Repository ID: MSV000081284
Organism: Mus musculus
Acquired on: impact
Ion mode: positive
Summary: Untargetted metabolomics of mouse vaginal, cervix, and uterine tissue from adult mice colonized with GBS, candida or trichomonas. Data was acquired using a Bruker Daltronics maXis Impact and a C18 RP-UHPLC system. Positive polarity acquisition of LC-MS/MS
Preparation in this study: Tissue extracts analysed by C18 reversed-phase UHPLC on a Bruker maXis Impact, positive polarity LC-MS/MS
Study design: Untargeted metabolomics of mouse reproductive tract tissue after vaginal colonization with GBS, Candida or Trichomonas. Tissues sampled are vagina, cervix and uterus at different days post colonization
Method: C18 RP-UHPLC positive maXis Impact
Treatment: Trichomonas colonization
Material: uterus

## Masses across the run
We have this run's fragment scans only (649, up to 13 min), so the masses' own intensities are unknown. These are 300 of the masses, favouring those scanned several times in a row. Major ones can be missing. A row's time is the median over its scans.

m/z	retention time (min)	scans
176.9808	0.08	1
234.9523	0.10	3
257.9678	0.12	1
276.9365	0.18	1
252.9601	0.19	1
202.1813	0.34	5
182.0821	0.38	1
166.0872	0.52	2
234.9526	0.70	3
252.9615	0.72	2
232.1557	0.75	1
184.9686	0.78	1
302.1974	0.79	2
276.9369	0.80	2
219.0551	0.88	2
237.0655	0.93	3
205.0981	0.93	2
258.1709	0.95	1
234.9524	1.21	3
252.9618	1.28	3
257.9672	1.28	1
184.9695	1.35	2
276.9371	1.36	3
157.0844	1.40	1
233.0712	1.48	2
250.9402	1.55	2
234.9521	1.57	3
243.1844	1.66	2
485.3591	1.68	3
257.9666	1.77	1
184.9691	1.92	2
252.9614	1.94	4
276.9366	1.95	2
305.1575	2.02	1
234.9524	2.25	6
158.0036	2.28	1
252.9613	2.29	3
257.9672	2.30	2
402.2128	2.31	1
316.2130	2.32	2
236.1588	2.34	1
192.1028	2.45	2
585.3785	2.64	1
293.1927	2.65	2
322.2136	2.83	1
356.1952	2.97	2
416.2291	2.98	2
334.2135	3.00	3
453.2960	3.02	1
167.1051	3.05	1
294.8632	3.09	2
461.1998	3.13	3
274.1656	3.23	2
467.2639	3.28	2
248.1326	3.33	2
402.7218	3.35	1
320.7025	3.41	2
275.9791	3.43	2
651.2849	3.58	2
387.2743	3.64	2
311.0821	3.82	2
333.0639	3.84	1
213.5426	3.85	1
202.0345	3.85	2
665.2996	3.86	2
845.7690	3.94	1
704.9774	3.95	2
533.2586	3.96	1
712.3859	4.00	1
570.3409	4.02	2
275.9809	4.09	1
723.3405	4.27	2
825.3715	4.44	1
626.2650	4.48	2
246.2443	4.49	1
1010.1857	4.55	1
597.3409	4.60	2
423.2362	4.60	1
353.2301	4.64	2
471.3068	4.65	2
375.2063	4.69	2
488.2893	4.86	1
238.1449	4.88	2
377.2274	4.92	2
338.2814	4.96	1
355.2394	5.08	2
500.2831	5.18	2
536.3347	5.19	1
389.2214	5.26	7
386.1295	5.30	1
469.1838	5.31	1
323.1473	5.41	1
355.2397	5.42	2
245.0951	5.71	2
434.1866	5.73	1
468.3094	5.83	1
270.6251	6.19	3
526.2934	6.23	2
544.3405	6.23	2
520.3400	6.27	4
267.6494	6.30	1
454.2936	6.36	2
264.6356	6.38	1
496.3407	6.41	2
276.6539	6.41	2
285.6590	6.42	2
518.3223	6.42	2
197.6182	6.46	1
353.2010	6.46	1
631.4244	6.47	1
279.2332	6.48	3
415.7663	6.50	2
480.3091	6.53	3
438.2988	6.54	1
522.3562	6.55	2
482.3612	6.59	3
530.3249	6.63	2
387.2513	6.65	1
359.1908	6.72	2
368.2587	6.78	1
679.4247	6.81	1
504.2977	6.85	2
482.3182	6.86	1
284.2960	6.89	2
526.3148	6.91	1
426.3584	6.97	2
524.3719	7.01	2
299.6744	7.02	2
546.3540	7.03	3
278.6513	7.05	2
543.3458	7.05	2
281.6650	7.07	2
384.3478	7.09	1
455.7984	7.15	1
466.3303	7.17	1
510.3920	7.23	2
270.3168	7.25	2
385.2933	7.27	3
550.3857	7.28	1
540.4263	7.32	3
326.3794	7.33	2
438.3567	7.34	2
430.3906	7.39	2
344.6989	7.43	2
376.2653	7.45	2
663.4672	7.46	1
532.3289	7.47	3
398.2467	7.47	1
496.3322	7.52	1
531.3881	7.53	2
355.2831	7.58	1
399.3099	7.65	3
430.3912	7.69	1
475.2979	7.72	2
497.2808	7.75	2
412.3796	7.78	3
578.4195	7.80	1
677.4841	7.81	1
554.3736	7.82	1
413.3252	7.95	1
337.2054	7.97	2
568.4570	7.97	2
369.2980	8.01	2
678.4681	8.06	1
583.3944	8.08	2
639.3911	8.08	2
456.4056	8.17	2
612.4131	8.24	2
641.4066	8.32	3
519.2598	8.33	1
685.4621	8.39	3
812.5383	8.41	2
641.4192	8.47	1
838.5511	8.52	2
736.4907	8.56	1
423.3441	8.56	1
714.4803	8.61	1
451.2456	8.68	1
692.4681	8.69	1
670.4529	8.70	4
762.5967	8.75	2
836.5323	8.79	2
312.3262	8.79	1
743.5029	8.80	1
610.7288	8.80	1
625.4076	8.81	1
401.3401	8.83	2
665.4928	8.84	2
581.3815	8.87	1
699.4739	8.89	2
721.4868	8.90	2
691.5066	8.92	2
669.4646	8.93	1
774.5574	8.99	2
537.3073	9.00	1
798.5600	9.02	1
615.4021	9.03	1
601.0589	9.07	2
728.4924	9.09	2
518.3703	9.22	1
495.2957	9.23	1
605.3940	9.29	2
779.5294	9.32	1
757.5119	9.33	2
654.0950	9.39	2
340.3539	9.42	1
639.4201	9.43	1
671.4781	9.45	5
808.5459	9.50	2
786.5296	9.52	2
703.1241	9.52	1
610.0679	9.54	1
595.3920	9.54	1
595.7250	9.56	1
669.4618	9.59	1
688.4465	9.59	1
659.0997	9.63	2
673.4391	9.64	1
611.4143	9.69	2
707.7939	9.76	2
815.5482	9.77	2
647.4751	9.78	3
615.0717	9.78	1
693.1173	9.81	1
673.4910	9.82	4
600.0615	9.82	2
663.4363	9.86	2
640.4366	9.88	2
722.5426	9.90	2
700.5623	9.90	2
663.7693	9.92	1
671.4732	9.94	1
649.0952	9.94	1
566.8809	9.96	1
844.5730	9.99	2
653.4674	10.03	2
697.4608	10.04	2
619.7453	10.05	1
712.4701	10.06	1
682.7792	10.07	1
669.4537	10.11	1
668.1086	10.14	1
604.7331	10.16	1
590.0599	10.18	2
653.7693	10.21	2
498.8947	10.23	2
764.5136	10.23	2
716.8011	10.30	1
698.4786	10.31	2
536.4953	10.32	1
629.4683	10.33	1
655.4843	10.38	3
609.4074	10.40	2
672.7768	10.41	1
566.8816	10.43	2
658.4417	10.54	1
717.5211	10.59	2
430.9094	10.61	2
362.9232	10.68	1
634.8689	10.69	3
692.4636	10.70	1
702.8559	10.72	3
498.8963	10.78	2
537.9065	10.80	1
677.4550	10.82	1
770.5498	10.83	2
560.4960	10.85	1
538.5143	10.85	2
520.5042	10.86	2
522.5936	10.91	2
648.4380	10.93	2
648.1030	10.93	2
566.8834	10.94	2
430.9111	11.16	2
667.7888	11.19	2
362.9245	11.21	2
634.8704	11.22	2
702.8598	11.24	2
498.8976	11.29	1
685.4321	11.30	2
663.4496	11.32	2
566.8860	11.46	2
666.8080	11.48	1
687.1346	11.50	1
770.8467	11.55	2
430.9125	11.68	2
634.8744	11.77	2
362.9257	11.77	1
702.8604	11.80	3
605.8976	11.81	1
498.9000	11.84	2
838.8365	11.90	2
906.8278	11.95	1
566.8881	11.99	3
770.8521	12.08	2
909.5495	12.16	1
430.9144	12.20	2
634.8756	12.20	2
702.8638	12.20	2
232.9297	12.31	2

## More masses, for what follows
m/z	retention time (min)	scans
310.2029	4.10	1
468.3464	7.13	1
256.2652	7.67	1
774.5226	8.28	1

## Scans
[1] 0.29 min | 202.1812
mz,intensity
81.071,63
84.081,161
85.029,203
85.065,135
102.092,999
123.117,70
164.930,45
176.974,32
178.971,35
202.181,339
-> Neutral formula C11H23NO2 ([M+H]+); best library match 4-Hydroxy-1-(2-hydroxyethyl)-2,2,6,6-tetramethylpiperidine, SMILES CC1(C)CC(O)CC(C)(C)N1CCO.
Peak formulas, by exact mass:
  81.071 C6H9+
  84.081 C5H10N+ tetrahydropyridinium (piperidine type)
  85.065 C5H9O+
  102.092 C5H12NO+
  123.117 C9H15+
  202.181 C11H24NO2+ precursor

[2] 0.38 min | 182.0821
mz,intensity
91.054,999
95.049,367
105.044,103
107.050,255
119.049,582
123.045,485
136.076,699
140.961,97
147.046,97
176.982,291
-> C9H11NO3, [M+H]+: Tyrosine or an isomer (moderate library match). NC(Cc1ccc(O)cc1)C(=O)O Ambiguous: 3-Hydroxyphenylalanine (NC(Cc1cccc(O)c1)C(=O)O) fits too. Compound class: Carboxylic acids and derivatives.
Peak formulas, by exact mass:
  91.054 C7H7+ (C2H5NO3 lost)
  95.049 C6H7O+ (C3H5NO2 lost)
  107.050 C7H7O+ (C2H5NO2 lost)
  119.049 C8H7O+ (CH5NO2 lost)
  123.045 C7H7O2+ (C2H5NO lost)
  136.076 C8H10NO+ (CH2O2 lost)
  147.046 C9H7O2+ (H2O + NH3 lost)

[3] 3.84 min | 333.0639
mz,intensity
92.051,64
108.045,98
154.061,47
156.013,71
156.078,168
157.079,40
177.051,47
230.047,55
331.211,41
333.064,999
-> Tentatively Sulfadimethoxine, COc1cc(NS(=O)(=O)c2ccc(N)cc2)nc(OC)n1 (C12H14N4O4S, [M+Na]+). Likely class: Benzene and substituted derivatives.
Peak formulas, by exact mass:
  92.051 C6H6N+
  108.045 C6H6NO+
  154.061 C6H8N3O2+
  156.013 C6H6NO2S+
  333.064 C12H14N4NaO4S+ precursor
Chance of each structure for C12H14N4O4S [M+Na]+:
  Sulfadimethoxine, COc1cc(NS(=O)(=O)c2ccc(N)cc2)nc(OC)n1 (0.69)
  sulphamoprine, COc1cc(OC)nc(NS(=O)(=O)c2ccc(N)cc2)n1 (0.05)
  Sulfadoxine, COc1ncnc(NS(=O)(=O)c2ccc(N)cc2)c1OC (0.04)
  other (0.22)

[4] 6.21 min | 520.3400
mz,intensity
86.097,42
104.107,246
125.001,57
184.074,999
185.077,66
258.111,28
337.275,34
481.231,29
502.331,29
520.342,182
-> LPC 18:2, C26H50NO7P, [M+H]+; lysophosphatidylcholine by its class-specific fragments.
Peak formulas, by exact mass:
  86.097 C5H12N+
  104.107 C5H14NO+
  125.001 C2H6O4P+
  184.074 C5H15NO4P+
  520.342 C26H51NO7P+ precursor

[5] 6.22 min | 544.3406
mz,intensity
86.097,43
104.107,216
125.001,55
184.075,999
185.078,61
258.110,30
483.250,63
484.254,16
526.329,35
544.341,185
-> Lipid: LPC 20:4 (C28H50NO7P, [M+H]+).
Peak formulas, by exact mass:
  86.097 C5H12N+
  104.107 C5H14NO+
  125.001 C2H6O4P+
  184.075 C5H15NO4P+
  544.341 C28H51NO7P+ precursor

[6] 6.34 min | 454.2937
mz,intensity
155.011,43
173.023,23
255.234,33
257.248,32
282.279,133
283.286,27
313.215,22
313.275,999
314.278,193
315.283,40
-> Lipid: LPE 16:0 (C21H44NO7P, [M+H]+).
Peak formulas, by exact mass:
  155.011 C3H8O5P+
  282.279 C18H36NO+
  313.275 C19H37O3+

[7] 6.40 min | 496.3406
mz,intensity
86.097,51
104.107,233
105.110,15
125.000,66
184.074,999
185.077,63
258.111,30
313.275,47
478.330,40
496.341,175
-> Fragments are those of a lysophosphatidylcholine. Mass fits LPC 16:0, C24H50NO7P, as [M+H]+.
Peak formulas, by exact mass:
  86.097 C5H12N+
  104.107 C5H14NO+
  125.000 C2H6O4P+
  184.074 C5H15NO4P+
  313.275 C19H37O3+
  496.341 C24H51NO7P+ precursor

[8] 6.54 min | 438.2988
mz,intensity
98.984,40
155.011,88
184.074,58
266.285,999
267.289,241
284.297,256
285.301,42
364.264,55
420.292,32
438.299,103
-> Tentative: LPE O-16:1 (C21H44NO6P, [M+H]+). Belongs to ether lysophosphatidylethanolamine.
Peak formulas, by exact mass:
  98.984 H4O4P+
  155.011 C3H8O5P+
  266.285 C18H36N+
  284.297 C18H38NO+
  438.299 C21H45NO6P+ precursor

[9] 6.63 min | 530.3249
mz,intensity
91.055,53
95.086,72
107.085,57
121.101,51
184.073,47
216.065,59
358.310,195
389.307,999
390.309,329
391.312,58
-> Level 3: LPE 22:4 | C27H48NO7P | [M+H]+.
Peak formulas, by exact mass:
  91.055 C7H7+
  95.086 C7H11+
  107.085 C8H11+
  121.101 C9H13+
  358.310 C24H40NO+
  389.307 C25H41O3+

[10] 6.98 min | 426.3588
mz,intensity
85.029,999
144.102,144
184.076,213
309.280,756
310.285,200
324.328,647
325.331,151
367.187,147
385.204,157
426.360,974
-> CAR 18:1, C25H47NO4, [M+H]+; acylcarnitine by its class-specific fragments.
Peak formulas, by exact mass:
  85.029 C4H5O2+
  144.102 C7H14NO2+
  309.280 C20H37O2+
  324.328 C21H42NO+
  426.360 C25H48NO4+ precursor

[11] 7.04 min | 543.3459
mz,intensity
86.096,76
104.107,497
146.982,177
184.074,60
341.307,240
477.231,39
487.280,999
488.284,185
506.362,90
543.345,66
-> Tentatively the lipid LPS 18:0 (C24H48NO9P, [M+NH4]+). Another ion of the same compound would help confirm this.
Peak formulas, by exact mass:
  86.096 C5H12N+
  104.107 C5H14NO+
  184.074 C5H15NO4P+
  487.280 C20H44N2O9P+ (C4H8 lost)
  543.345 C24H52N2O9P+ precursor

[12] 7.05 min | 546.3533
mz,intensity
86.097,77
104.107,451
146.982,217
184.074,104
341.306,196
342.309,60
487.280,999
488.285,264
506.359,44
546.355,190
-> [M+Na]+ of LPC 18:0, C26H54NO7P; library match, given at the level the spectrum supports. Branching and the place of the chain on the backbone are not determined. Class: lysophosphatidylcholine.
Peak formulas, by exact mass:
  86.097 C5H12N+
  104.107 C5H14NO+
  146.982 C2H5NaO4P+
  341.306 C21H41O3+
  487.280 C23H45NaO7P+ (C3H9N lost)
  546.355 C26H54NNaO7P+ precursor

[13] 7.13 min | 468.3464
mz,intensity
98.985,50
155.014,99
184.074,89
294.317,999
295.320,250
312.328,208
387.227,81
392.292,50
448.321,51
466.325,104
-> Likely the lipid LPE O-18:0 (C23H50NO6P, [M+H]+).
Peak formulas, by exact mass:
  98.985 H4O4P+
  184.074 C5H15NO4P+
  294.317 C20H40N+
  312.328 C20H42NO+
  392.292 C20H43NO4P+ (C3H8O2 lost)

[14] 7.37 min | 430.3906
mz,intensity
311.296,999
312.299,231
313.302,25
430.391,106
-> [M]+ of C25H52NO4; a weak lead is bis(2-hydroxyethyl)-methyl-(2-octadecanoyloxyethyl)azanium, CCCCCCCCCCCCCCCCCC(=O)OCC[N+](C)(CCO)CCO or something close to it.
Peak formulas, by exact mass:
  311.296 C20H39O2+
  430.391 C25H52NO4+ precursor

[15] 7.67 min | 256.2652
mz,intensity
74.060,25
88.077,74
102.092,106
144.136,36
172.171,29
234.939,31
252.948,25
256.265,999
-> [M+H]+ of C16H33NO; probably amylamine-C11:0, CCCCCCCCCCC(=O)NCCCCC or a near isomer. Likely class: Fatty Acyls.
Peak formulas, by exact mass:
  74.060 C3H8NO+
  88.077 C4H10NO+
  102.092 C5H12NO+
  172.171 C10H22NO+ (C6H12 lost)
  256.265 C16H34NO+ precursor

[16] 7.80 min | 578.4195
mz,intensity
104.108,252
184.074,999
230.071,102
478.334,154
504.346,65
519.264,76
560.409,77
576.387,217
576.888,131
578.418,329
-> Level 3: LPC 22:1 | C30H60NO7P | [M+H]+. Double-bond position and branching are not determined.
Peak formulas, by exact mass:
  104.108 C5H14NO+
  184.074 C5H15NO4P+
  478.334 C24H49NO6P+
  504.346 C26H51NO6P+ (C4H10O lost)
  560.409 C30H59NO6P+ (H2O lost)
  578.418 C30H61NO7P+ precursor

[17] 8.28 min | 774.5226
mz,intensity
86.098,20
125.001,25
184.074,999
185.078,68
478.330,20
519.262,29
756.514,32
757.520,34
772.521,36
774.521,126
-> Tentatively the lipid PS 35:2 (C41H76NO10P, [M+H]+).
Peak formulas, by exact mass:
  184.074 C5H15NO4P+

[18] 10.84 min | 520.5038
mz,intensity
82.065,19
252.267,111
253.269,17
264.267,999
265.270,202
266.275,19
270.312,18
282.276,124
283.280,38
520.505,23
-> Likely the lipid Cer 34:1;O2 (C34H67NO3, [M+H-H2O]+).
Peak formulas, by exact mass:
  252.267 C17H34N+
  264.267 C18H34N+
  520.505 C34H66NO2+ precursor

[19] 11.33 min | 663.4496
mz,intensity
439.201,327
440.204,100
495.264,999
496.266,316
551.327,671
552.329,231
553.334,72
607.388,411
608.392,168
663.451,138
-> Neutral formula C42H63O4P ([M+H]+); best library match Tris(2,4-di-tert-butylphenyl)phosphate, SMILES CC(C)(C)c1cc(C(C)(C)C)ccc1OP(=O)(Oc1ccc(C(C)(C)C)cc1C(C)(C)C)Oc1ccc(C(C)(C)C)cc1C(C)(C)C. (Organic acids and derivatives / Organic phosphoric acids and derivatives).
Peak formulas, by exact mass:
  439.201 C26H32O4P+
  495.264 C30H40O4P+
  551.327 C34H48O4P+
  607.388 C38H56O4P+ (C4H8 lost)
  663.451 C42H64O4P+ precursor

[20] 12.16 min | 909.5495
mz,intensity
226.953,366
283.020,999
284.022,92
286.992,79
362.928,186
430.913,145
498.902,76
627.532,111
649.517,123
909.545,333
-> [M+Na]+ of PI 38:4, C47H83O13P.
Peak formulas, by exact mass:
  283.020 C6H13NaO9P+
  909.545 C47H83NaO13P+ precursor

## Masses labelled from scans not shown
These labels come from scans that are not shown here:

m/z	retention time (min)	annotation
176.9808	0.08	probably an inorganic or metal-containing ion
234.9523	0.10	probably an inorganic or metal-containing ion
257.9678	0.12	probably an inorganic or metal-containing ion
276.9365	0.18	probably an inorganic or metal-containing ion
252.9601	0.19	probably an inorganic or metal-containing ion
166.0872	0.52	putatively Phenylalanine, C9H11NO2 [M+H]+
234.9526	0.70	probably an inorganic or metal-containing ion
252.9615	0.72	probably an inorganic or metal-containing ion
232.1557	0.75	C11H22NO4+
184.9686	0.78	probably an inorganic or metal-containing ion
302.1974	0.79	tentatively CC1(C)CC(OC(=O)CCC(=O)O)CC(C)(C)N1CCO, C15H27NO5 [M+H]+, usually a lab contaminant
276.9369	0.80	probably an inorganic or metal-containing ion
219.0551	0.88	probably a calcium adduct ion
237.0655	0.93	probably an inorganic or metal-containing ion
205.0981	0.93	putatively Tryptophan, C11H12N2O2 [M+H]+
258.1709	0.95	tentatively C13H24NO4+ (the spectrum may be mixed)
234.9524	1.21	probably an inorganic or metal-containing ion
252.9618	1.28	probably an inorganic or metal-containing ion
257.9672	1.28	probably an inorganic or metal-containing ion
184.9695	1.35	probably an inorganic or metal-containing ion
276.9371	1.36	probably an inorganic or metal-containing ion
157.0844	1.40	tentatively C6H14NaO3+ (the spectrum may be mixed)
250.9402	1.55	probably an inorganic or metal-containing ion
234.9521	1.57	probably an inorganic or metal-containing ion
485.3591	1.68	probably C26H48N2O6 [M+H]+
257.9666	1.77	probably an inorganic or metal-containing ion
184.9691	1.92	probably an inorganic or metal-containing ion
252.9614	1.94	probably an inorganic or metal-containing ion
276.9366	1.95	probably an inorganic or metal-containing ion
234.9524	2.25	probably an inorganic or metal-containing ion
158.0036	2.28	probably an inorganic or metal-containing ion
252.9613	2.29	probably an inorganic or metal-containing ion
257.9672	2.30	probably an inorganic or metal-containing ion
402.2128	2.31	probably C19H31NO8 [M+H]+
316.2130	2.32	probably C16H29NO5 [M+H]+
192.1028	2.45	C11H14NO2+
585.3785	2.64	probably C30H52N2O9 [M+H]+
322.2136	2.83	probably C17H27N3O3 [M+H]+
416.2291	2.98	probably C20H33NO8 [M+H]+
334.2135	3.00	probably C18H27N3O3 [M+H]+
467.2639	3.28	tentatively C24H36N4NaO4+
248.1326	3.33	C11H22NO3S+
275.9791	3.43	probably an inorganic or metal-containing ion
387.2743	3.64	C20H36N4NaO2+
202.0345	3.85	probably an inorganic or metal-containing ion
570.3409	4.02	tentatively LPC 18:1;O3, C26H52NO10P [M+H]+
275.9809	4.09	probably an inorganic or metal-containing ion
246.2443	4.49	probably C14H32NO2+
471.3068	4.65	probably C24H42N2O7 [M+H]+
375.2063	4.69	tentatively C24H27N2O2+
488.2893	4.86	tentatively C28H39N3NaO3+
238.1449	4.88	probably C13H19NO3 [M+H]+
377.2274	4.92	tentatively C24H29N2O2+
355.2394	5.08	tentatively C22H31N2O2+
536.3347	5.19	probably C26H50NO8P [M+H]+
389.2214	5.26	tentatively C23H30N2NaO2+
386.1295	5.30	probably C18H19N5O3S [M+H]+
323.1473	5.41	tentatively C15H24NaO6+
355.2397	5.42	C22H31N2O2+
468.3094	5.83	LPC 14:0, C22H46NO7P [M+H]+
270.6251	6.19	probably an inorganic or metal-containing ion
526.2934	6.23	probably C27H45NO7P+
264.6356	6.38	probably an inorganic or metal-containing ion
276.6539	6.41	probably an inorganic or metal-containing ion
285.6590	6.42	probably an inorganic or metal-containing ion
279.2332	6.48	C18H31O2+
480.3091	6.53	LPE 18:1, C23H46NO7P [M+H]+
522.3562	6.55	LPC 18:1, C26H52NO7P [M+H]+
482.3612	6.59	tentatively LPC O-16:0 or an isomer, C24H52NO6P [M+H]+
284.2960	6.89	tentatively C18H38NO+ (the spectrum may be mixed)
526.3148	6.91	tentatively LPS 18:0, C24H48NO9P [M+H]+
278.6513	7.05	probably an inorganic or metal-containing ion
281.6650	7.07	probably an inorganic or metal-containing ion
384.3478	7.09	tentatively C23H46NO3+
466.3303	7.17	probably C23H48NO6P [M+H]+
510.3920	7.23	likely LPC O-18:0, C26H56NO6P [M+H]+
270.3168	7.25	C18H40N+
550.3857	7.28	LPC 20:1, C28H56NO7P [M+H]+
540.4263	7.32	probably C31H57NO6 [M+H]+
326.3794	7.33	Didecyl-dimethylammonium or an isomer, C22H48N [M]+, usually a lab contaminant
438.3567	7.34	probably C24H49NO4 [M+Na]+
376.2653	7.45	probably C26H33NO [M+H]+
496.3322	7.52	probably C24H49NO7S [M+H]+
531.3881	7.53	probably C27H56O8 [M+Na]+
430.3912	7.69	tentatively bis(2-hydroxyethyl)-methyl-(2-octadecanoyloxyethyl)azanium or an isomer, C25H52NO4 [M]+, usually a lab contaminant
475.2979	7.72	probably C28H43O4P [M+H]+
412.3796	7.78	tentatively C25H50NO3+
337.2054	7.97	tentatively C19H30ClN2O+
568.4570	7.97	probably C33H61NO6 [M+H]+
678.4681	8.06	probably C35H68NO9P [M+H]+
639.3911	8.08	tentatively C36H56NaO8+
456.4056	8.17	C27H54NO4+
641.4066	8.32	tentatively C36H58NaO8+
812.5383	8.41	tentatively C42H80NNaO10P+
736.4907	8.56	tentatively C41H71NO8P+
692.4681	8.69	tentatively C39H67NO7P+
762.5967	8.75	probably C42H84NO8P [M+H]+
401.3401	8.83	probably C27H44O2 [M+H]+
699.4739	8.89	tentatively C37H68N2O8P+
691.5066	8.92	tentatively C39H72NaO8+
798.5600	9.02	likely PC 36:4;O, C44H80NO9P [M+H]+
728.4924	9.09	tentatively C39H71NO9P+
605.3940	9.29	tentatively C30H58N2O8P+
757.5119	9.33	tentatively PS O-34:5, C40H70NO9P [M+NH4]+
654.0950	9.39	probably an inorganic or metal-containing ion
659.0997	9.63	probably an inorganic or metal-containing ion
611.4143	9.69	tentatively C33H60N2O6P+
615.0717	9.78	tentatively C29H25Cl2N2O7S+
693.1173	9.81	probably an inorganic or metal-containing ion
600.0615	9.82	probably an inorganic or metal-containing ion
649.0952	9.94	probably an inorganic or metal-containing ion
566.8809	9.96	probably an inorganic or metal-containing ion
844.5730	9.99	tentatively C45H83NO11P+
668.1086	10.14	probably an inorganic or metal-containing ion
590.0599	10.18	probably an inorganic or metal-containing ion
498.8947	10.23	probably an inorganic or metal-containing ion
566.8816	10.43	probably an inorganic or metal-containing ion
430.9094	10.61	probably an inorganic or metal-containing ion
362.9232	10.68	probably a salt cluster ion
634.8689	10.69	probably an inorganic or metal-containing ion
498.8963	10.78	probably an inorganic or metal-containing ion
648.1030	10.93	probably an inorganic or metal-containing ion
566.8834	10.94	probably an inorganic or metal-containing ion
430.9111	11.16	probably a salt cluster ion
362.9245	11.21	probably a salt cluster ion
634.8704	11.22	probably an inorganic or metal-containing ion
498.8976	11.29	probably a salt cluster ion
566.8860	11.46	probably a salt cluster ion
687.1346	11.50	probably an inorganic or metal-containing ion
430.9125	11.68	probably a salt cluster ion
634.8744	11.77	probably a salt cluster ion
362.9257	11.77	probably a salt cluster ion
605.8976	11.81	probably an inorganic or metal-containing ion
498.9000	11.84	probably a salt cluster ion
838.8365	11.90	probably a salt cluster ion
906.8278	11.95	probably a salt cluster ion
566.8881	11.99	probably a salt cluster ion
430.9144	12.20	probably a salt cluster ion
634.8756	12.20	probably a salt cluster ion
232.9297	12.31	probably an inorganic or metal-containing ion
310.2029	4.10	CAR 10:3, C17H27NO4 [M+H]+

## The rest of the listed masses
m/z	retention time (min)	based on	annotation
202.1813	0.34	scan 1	putatively 4-Hydroxy-1-(2-hydroxyethyl)-2,2,6,6-tetramethylpiperidine, C11H23NO2 [M+H]+, usually a lab contaminant
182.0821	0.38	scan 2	tentatively Tyrosine or an isomer, C9H11NO3 [M+H]+
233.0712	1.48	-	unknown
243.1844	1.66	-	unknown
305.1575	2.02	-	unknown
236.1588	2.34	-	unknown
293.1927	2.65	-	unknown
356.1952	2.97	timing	probably [M+Na]+ of the molecule that gives 334.2135 (C18H27N3O3)
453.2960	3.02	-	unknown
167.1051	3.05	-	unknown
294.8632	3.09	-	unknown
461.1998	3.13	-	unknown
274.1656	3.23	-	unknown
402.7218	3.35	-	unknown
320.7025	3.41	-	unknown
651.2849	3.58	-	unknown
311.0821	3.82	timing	probably [M+H]+ of the molecule that gives 333.0639 (tentatively Sulfadimethoxine), often an added standard
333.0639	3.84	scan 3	tentatively Sulfadimethoxine, C12H14N4O4S [M+Na]+, often an added standard
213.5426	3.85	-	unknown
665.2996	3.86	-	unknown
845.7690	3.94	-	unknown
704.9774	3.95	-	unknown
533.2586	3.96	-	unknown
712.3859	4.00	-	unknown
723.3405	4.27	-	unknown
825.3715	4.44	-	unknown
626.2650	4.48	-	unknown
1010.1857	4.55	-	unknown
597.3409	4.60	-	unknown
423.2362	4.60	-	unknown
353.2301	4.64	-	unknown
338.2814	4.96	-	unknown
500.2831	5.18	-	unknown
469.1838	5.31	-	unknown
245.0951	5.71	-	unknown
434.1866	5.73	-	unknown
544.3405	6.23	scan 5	LPC 20:4, C28H50NO7P [M+H]+
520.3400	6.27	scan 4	LPC 18:2, C26H50NO7P [M+H]+
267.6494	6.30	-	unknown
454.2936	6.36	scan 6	LPE 16:0, C21H44NO7P [M+H]+
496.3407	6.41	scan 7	LPC 16:0, C24H50NO7P [M+H]+
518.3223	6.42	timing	probably [M+Na]+ of the molecule that gives 496.3407 (LPC 16:0)
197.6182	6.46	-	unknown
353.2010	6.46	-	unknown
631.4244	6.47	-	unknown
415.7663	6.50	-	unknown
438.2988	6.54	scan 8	tentatively LPE O-16:1 or an isomer, C21H44NO6P [M+H]+
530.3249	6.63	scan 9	LPE 22:4, C27H48NO7P [M+H]+
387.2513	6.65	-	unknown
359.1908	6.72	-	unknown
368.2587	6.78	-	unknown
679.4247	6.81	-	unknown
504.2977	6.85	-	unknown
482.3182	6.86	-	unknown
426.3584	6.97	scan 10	CAR 18:1, C25H47NO4 [M+H]+
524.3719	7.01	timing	probably [M+H]+ of the molecule that gives 546.3540 (putatively LPC 18:0)
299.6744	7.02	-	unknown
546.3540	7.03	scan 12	putatively LPC 18:0, C26H54NO7P [M+Na]+
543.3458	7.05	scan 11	tentatively LPS 18:0, C24H48NO9P [M+NH4]+
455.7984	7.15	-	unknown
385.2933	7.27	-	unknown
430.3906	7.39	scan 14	tentatively bis(2-hydroxyethyl)-methyl-(2-octadecanoyloxyethyl)azanium or an isomer, C25H52NO4 [M]+, usually a lab contaminant
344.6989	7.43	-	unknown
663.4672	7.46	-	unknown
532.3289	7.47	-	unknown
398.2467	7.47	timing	probably [M+Na]+ of the molecule that gives 376.2653 (C26H33NO)
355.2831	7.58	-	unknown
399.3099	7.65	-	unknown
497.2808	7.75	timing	probably [M+Na]+ of the molecule that gives 475.2979 (C28H43O4P)
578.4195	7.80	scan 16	LPC 22:1, C30H60NO7P [M+H]+
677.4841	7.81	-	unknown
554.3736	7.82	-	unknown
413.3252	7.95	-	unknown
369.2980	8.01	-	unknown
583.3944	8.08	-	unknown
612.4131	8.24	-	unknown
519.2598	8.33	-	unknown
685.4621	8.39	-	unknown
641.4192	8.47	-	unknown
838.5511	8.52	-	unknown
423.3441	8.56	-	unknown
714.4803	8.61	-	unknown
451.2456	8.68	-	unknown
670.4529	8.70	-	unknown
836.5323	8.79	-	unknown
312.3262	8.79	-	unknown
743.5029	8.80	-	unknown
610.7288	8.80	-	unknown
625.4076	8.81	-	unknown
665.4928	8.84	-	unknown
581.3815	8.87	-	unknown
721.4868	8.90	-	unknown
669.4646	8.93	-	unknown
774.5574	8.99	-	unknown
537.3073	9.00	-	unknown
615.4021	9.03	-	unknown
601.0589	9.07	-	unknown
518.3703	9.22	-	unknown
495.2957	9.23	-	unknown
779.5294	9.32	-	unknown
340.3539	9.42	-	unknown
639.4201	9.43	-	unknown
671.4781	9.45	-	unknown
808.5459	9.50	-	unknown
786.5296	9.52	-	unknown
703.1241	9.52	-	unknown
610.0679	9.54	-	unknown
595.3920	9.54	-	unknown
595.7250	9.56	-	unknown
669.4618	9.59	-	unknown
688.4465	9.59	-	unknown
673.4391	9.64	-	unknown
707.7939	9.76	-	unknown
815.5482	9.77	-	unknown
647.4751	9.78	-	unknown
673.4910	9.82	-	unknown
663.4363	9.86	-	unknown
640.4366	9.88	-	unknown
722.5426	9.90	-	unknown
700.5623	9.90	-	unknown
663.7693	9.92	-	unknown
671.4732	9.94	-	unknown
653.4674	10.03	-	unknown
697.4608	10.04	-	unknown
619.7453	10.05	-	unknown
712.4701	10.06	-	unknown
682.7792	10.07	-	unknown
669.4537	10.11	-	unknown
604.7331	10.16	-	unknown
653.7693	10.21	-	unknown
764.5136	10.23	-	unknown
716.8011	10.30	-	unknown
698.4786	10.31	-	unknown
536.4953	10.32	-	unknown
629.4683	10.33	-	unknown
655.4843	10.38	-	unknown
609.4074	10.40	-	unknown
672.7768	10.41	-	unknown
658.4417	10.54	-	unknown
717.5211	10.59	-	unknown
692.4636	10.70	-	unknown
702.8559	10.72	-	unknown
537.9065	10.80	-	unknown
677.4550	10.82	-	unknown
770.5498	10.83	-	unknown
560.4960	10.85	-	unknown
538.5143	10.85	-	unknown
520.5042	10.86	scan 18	likely Cer 34:1;O2, C34H67NO3 [M+H-H2O]+
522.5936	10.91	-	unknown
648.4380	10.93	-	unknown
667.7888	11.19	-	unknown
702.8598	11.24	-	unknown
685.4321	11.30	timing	probably [M+Na]+ of the molecule that gives 663.4496 (putatively Tris(2,4-di-tert-butylphenyl)phosphate), usually a lab contaminant
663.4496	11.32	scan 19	putatively Tris(2,4-di-tert-butylphenyl)phosphate, C42H63O4P [M+H]+, usually a lab contaminant
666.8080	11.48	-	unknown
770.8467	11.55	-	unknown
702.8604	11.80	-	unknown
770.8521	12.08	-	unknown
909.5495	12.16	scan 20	PI 38:4, C47H83O13P [M+Na]+
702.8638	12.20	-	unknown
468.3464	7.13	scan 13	likely LPE O-18:0, C23H50NO6P [M+H]+
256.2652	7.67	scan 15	likely amylamine-C11:0 or an isomer, C16H33NO [M+H]+
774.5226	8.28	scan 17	tentatively PS 35:2, C41H76NO10P [M+H]+

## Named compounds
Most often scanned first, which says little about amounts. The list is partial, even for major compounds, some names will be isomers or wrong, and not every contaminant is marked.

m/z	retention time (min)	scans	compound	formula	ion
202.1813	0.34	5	putatively 4-Hydroxy-1-(2-hydroxyethyl)-2,2,6,6-tetramethylpiperidine, usually a lab contaminant	C11H23NO2	[M+H]+
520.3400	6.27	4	LPC 18:2	C26H50NO7P	[M+H]+
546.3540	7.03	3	putatively LPC 18:0	C26H54NO7P	[M+Na]+
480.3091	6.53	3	LPE 18:1	C23H46NO7P	[M+H]+
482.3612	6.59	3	tentatively LPC O-16:0 or an isomer	C24H52NO6P	[M+H]+
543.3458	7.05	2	tentatively LPS 18:0	C24H48NO9P	[M+NH4]+
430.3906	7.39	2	tentatively bis(2-hydroxyethyl)-methyl-(2-octadecanoyloxyethyl)azanium or an isomer, usually a lab contaminant	C25H52NO4	[M]+
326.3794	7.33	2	Didecyl-dimethylammonium or an isomer, usually a lab contaminant	C22H48N	[M]+
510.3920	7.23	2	likely LPC O-18:0	C26H56NO6P	[M+H]+
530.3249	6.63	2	LPE 22:4	C27H48NO7P	[M+H]+
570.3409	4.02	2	tentatively LPC 18:1;O3	C26H52NO10P	[M+H]+
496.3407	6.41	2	LPC 16:0	C24H50NO7P	[M+H]+
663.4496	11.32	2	putatively Tris(2,4-di-tert-butylphenyl)phosphate, usually a lab contaminant	C42H63O4P	[M+H]+
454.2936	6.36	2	LPE 16:0	C21H44NO7P	[M+H]+
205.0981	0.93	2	putatively Tryptophan	C11H12N2O2	[M+H]+
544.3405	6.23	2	LPC 20:4	C28H50NO7P	[M+H]+
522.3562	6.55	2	LPC 18:1	C26H52NO7P	[M+H]+
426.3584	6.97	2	CAR 18:1	C25H47NO4	[M+H]+
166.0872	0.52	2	putatively Phenylalanine	C9H11NO2	[M+H]+
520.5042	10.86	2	likely Cer 34:1;O2	C34H67NO3	[M+H-H2O]+
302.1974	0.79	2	tentatively CC1(C)CC(OC(=O)CCC(=O)O)CC(C)(C)N1CCO, usually a lab contaminant	C15H27NO5	[M+H]+
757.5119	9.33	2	tentatively PS O-34:5	C40H70NO9P	[M+NH4]+
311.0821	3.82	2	tentatively Sulfadimethoxine, often an added standard	C12H14N4O4S	probably [M+H]+
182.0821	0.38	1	tentatively Tyrosine or an isomer	C9H11NO3	[M+H]+
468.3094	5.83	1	LPC 14:0	C22H46NO7P	[M+H]+
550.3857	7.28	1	LPC 20:1	C28H56NO7P	[M+H]+
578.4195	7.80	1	LPC 22:1	C30H60NO7P	[M+H]+
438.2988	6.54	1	tentatively LPE O-16:1 or an isomer	C21H44NO6P	[M+H]+
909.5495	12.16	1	PI 38:4	C47H83O13P	[M+Na]+
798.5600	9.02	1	likely PC 36:4;O	C44H80NO9P	[M+H]+
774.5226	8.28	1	tentatively PS 35:2	C41H76NO10P	[M+H]+
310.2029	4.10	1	CAR 10:3	C17H27NO4	[M+H]+
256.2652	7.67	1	likely amylamine-C11:0 or an isomer	C16H33NO	[M+H]+
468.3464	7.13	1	likely LPE O-18:0	C23H50NO6P	[M+H]+